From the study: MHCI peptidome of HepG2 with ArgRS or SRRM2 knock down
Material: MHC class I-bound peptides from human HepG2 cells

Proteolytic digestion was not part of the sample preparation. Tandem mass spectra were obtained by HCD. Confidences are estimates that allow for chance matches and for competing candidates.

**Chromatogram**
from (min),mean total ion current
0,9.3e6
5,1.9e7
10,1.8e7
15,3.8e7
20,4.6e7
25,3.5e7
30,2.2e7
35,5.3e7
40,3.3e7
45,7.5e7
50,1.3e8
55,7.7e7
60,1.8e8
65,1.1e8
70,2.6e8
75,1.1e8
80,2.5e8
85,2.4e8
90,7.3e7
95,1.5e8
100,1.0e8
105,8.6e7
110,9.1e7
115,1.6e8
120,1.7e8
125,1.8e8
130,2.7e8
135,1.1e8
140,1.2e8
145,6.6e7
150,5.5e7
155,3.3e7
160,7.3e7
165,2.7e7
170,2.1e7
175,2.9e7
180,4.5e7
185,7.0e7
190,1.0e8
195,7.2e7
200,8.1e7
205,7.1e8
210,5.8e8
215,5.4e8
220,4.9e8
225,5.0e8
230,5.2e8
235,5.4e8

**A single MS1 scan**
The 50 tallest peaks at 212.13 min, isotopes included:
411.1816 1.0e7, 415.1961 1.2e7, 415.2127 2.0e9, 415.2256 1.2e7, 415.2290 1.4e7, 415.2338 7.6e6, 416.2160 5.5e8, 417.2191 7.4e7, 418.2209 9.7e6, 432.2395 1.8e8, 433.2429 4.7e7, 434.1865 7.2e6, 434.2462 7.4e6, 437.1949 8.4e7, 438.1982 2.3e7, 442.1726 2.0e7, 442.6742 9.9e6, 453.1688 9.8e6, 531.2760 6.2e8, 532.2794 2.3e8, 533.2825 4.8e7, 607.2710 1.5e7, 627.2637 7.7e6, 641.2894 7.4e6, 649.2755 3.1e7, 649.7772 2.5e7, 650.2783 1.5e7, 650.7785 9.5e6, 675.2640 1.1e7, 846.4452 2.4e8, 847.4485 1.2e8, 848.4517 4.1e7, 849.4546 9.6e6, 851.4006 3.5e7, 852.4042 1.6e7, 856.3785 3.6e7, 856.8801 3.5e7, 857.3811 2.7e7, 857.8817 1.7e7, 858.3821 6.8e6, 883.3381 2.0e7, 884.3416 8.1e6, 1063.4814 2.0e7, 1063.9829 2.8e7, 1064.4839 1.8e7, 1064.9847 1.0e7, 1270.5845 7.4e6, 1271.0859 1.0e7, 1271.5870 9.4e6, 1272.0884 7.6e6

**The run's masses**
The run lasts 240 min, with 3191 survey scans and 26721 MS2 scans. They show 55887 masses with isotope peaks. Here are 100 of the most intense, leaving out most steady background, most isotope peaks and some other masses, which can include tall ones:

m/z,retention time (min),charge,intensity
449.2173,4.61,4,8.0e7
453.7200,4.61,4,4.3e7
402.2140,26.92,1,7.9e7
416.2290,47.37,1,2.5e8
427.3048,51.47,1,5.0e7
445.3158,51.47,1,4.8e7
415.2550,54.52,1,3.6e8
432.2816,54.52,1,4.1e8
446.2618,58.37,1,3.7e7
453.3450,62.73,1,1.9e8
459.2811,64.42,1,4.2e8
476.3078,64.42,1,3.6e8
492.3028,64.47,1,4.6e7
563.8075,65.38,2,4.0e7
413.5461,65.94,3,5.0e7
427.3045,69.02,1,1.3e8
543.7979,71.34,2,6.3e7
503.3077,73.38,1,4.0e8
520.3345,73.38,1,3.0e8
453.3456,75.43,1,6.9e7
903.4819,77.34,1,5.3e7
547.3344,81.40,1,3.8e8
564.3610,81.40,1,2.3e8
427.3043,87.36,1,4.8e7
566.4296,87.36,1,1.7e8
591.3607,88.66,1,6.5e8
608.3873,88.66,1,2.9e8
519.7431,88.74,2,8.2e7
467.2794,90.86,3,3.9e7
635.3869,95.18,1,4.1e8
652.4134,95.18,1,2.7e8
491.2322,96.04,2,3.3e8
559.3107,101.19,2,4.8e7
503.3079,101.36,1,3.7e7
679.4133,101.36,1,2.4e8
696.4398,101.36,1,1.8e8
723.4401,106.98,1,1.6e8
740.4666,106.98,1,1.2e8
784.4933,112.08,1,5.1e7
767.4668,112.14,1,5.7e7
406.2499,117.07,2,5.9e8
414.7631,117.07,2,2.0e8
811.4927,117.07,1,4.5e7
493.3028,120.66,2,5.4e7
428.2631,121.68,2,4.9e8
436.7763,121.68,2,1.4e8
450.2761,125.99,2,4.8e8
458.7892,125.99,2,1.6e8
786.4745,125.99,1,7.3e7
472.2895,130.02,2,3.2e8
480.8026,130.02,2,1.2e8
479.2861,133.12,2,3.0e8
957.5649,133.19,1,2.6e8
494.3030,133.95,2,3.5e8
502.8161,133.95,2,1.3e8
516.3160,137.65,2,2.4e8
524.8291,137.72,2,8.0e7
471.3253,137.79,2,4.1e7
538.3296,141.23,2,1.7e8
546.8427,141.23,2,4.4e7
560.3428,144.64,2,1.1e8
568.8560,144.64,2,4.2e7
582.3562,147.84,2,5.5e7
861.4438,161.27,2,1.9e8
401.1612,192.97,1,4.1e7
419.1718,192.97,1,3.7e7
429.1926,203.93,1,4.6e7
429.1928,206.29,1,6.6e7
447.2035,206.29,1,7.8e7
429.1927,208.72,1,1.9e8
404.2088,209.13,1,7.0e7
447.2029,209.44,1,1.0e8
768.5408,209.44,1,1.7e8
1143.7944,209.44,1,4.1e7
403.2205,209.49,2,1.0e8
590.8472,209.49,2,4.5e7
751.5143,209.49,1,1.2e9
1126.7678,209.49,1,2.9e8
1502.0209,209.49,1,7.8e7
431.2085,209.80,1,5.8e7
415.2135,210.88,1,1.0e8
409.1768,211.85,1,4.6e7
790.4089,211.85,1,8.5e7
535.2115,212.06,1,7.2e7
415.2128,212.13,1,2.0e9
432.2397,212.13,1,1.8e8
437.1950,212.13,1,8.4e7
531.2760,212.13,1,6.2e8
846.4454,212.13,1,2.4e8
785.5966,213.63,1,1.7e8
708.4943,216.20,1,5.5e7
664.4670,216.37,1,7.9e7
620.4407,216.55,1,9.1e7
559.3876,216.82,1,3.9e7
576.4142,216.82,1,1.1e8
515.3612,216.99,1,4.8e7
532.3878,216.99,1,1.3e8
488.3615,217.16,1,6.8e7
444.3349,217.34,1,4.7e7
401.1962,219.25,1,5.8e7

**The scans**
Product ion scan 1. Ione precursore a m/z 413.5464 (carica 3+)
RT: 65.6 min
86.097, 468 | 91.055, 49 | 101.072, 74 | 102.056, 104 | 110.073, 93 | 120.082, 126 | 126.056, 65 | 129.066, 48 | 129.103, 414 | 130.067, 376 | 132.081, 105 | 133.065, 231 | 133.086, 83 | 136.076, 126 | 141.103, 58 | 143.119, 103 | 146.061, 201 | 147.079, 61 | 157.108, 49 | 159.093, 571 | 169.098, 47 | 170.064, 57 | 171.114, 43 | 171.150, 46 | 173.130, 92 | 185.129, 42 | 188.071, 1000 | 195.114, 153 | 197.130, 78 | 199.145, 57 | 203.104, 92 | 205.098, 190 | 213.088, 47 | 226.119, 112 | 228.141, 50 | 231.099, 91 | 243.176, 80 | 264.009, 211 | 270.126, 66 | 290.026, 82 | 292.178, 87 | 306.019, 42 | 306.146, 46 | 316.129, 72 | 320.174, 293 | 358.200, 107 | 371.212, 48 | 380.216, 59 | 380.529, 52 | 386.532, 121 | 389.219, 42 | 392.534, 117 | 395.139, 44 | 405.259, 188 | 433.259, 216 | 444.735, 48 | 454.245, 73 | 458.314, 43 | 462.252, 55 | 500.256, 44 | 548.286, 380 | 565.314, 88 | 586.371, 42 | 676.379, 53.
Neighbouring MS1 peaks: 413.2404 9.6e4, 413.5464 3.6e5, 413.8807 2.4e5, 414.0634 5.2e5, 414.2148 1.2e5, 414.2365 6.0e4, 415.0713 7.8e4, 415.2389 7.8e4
Explained peaks:
ion	m/z
y1	205.098
b2	320.174
b3	433.259
b4	548.286
b5	676.379
b6 2+	389.219
y2-NH3	316.129
b6-H2O 2+	380.216
b7-H2O 2+	444.735
a2	292.178
a3	405.259
immonium L/I	86.097
immonium Q	101.072
immonium E	102.056
immonium Y	136.076
immonium W	159.093
Likeliest peptide: RYLDKTEQW (confident)

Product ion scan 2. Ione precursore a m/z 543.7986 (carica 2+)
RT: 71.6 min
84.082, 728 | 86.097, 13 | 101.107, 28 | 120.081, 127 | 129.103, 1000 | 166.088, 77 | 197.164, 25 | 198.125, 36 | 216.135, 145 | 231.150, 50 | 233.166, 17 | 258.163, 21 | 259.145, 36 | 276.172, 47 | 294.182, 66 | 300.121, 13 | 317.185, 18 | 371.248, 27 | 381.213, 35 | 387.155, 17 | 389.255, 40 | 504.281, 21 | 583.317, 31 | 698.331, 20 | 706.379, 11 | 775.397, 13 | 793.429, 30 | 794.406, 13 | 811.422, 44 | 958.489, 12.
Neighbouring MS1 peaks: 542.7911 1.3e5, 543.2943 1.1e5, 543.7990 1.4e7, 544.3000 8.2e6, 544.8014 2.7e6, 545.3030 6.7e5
Explained peaks:
ion	m/z
y1	166.088
y2	294.182
y3	381.213
y5	583.317
y6	698.331
y7	811.422
y8	958.489
b2	276.172
b3	389.255
b4	504.281
b6	706.379
y7-NH3	794.406
b2-H2O	258.163
b2-NH3	259.145
b3-H2O	371.248
b7-H2O	775.397
a1	101.107
int. TSK	317.185
immonium K-NH3	84.082
immonium L/I	86.097
immonium F	120.081
Likeliest peptide: KFIDTTSKF (confident)

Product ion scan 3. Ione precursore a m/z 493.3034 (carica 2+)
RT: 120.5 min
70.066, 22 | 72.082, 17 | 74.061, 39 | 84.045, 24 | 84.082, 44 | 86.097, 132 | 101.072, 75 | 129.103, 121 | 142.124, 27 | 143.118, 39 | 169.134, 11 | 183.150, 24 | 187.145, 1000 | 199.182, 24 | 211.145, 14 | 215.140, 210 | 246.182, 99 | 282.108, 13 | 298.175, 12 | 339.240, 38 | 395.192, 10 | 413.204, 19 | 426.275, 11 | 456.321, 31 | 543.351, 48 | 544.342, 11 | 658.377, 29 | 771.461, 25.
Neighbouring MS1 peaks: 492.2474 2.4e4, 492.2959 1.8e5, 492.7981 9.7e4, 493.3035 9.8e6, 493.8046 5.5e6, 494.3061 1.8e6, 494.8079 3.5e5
Explained peaks:
ion	m/z
y2	246.182
y4	456.321
y5	543.351
y6	658.377
y7	771.461
b2	215.140
a1	74.061
a2	187.145
int. PI-CO	183.150
int. PI	211.145
int. SPI	298.175
int. PIK	339.240
int. LDSP	413.204
int. SPIK	426.275
immonium P	70.066
immonium V	72.082
immonium K-NH3	84.082
immonium L/I	86.097
Likeliest peptide: TLLDSPIKV (confident)

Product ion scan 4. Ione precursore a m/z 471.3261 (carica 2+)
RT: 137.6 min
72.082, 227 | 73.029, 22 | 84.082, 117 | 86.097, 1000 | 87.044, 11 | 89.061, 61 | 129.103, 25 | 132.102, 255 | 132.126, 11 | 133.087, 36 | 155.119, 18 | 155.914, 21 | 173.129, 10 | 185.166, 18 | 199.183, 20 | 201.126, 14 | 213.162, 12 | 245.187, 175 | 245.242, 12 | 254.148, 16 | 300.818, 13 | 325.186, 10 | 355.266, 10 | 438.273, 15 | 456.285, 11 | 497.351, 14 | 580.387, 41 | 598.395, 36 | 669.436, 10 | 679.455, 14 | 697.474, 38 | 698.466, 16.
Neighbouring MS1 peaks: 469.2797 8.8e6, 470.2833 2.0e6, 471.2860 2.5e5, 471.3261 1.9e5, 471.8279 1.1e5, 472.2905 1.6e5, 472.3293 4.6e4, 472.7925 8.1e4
Explained peaks:
ion	m/z
y1	132.102
y2	245.187
b3	355.266
b5	497.351
b6	598.395
b7	697.474
b6-H2O	580.387
b7-H2O	679.455
int. TV-CO	173.129
int. VL-CO	185.166
int. TV	201.126
int. VL	213.162
immonium V	72.082
immonium K-NH3	84.082
immonium L/I	86.097
Likeliest peptide: KLLAATVLL (confident)

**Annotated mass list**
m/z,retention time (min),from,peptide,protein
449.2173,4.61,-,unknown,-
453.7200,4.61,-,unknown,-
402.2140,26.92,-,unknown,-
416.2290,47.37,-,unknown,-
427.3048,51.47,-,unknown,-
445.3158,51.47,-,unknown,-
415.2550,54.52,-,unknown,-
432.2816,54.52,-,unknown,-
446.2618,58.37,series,"likely a PEG-type polymer or detergent, in a series with steps of C2H4O",-
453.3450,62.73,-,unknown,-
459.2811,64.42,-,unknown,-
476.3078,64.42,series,"likely a PEG-type polymer or detergent, in a series with steps of C2H4O",-
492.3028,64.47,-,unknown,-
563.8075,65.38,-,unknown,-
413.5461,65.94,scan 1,RYLDKTEQW,C4A (or a close relative)
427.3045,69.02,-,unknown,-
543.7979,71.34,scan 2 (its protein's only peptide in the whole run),KFIDTTSKF,RPL3 (or a close relative) (rests on one peptide)
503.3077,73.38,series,"likely a PEG-type polymer or detergent, in a series with steps of C2H4O",-
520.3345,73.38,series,"likely a PEG-type polymer or detergent, in a series with steps of C2H4O",-
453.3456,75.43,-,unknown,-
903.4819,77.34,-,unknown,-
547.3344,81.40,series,"likely a PEG-type polymer or detergent, in a series with steps of C2H4O",-
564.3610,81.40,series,"likely a PEG-type polymer or detergent, in a series with steps of C2H4O",-
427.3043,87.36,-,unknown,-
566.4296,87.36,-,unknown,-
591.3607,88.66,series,"likely a PEG-type polymer or detergent, in a series with steps of C2H4O",-
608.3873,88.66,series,"likely a PEG-type polymer or detergent, in a series with steps of C2H4O",-
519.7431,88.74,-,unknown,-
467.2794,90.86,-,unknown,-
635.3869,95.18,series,"likely a PEG-type polymer or detergent, in a series with steps of C2H4O",-
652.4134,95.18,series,"likely a PEG-type polymer or detergent, in a series with steps of C2H4O",-
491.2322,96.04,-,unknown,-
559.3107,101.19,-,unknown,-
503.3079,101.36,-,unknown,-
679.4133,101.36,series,"likely a PEG-type polymer or detergent, in a series with steps of C2H4O",-
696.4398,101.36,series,"likely a PEG-type polymer or detergent, in a series with steps of C2H4O",-
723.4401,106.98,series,"likely a PEG-type polymer or detergent, in a series with steps of C2H4O",-
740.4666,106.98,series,"likely a PEG-type polymer or detergent, in a series with steps of C2H4O",-
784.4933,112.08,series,"likely a PEG-type polymer or detergent, in a series with steps of C2H4O",-
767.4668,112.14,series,"likely a PEG-type polymer or detergent, in a series with steps of C2H4O",-
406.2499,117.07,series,"likely a PEG-type polymer or detergent, in a series with steps of C2H4O",-
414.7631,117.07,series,"likely a PEG-type polymer or detergent, in a series with steps of C2H4O",-
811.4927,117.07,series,"likely a PEG-type polymer or detergent, in a series with steps of C2H4O",-
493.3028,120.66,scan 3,TLLDSPIKV,APOB
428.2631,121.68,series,"likely a PEG-type polymer or detergent, in a series with steps of C2H4O",-
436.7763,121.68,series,"likely a PEG-type polymer or detergent, in a series with steps of C2H4O",-
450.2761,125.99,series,"likely a PEG-type polymer or detergent, in a series with steps of C2H4O",-
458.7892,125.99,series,"likely a PEG-type polymer or detergent, in a series with steps of C2H4O",-
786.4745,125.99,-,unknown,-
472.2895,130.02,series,"likely a PEG-type polymer or detergent, in a series with steps of C2H4O",-
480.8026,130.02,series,"likely a PEG-type polymer or detergent, in a series with steps of C2H4O",-
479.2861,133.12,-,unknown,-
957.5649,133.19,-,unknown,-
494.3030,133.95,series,"likely a PEG-type polymer or detergent, in a series with steps of C2H4O",-
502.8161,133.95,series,"likely a PEG-type polymer or detergent, in a series with steps of C2H4O",-
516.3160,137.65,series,"likely a PEG-type polymer or detergent, in a series with steps of C2H4O",-
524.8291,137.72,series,"likely a PEG-type polymer or detergent, in a series with steps of C2H4O",-
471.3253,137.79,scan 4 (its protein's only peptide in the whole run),KLLAATVLL,APOA2 (rests on one peptide)
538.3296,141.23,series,"likely a PEG-type polymer or detergent, in a series with steps of C2H4O",-
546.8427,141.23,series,"likely a PEG-type polymer or detergent, in a series with steps of C2H4O",-
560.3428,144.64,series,"likely a PEG-type polymer or detergent, in a series with steps of C2H4O",-
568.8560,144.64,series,"likely a PEG-type polymer or detergent, in a series with steps of C2H4O",-
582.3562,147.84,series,"likely a PEG-type polymer or detergent, in a series with steps of C2H4O",-
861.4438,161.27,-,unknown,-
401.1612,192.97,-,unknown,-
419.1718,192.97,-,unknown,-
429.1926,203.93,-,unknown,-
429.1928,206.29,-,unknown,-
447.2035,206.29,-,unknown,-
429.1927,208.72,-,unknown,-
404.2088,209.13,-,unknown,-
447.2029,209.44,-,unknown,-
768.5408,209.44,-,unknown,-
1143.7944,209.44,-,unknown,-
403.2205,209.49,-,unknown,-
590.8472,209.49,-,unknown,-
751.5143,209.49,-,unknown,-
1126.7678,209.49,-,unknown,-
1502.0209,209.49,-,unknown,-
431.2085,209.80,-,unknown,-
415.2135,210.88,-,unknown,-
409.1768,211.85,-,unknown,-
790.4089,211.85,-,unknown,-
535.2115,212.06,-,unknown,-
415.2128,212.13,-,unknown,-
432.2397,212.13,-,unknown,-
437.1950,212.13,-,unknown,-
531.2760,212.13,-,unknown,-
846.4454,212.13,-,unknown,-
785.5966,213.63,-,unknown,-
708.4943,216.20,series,"likely a PEG-type polymer or detergent, in a series with steps of C2H4O",-
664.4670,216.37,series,"likely a PEG-type polymer or detergent, in a series with steps of C2H4O",-
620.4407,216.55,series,"likely a PEG-type polymer or detergent, in a series with steps of C2H4O",-
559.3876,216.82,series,"likely a PEG-type polymer or detergent, in a series with steps of C2H4O",-
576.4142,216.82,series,"likely a PEG-type polymer or detergent, in a series with steps of C2H4O",-
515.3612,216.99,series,"likely a PEG-type polymer or detergent, in a series with steps of C2H4O",-
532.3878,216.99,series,"likely a PEG-type polymer or detergent, in a series with steps of C2H4O",-
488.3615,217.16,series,"likely a PEG-type polymer or detergent, in a series with steps of C2H4O",-
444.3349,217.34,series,"likely a PEG-type polymer or detergent, in a series with steps of C2H4O",-
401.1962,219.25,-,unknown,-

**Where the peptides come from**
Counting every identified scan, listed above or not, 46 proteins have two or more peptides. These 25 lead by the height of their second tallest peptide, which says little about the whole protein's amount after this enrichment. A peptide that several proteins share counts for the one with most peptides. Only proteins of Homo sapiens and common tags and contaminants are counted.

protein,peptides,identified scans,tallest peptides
"Complement C4-A (C4A, P0C0L4) (or a close relative)",3,12,5.0e7 1.8e7 0
"Apolipoprotein B-100 (APOB, P04114)",23,38,5.4e7 1.3e7 1.1e7
"Tubulin beta-4B chain (TUBB4B, P68371) (or a close relative)",3,16,4.0e7 8.1e6 8.3e5
"Elongation factor 2 (EEF2, P13639)",2,6,8.1e6 6.8e6
"Fibrinogen gamma chain (FGG, P02679)",4,8,8.9e6 6.5e6 5.9e6
"Protein transport protein Sec61 subunit alpha isoform 1 (SEC61A1, P61619)",2,4,2.0e7 2.9e6
"T-complex protein 1 subunit eta (CCT7, Q99832)",2,3,4.0e6 2.8e6
"V-type proton ATPase catalytic subunit A (ATP6V1A, P38606)",2,3,5.0e6 2.6e6
"Pre-mRNA-processing-splicing factor 8 (PRPF8, Q6P2Q9)",4,7,3.1e6 2.5e6 3.3e5
"Signal transducer and activator of transcription 3 (STAT3, P40763)",2,6,3.6e6 2.5e6
"Integrin alpha-V (ITGAV, P06756)",3,3,3.4e6 2.0e6 5.6e5
"Endoplasmin (HSP90B1, P14625)",2,5,6.3e6 1.8e6
"Mitogen-activated protein kinase 6 (MAPK6, Q16659)",2,3,2.1e6 1.7e6
"CLIP-associating protein 1 (CLASP1, Q7Z460)",2,3,2.1e6 1.4e6
"DNA-dependent protein kinase catalytic subunit (PRKDC, P78527)",2,2,1.5e6 1.4e6
"TRPM8 channel-associated factor 1 (TCAF1, Q9Y4C2)",3,3,1.8e7 1.3e6 8.5e5
"StAR-related lipid transfer protein 7, mitochondrial (STARD7, Q9NQZ5)",2,7,2.6e6 1.2e6
"Exportin-1 (XPO1, O14980)",2,2,5.2e6 1.1e6
"Dolichyl-diphosphooligosaccharide--protein glycosyltransferase subunit STT3A (STT3A, P46977)",2,3,4.7e6 9.6e5
"Transcription intermediary factor 1-alpha (TRIM24, O15164)",2,3,4.5e6 9.4e5
"Protein naked cuticle homolog 1 (NKD1, Q969G9)",2,2,5.8e6 9.3e5
"CCR4-NOT transcription complex subunit 1 (CNOT1, A5YKK6)",3,8,9.6e5 8.7e5 7.4e5
"V-type proton ATPase subunit d 1 (ATP6V0D1, P61421)",2,3,1.8e6 8.3e5
"Translocating chain-associated membrane protein 1 (TRAM1, Q15629)",2,3,2.3e6 8.1e5
"Phosphoserine aminotransferase (PSAT1, Q9Y617)",2,3,1.0e6 7.9e5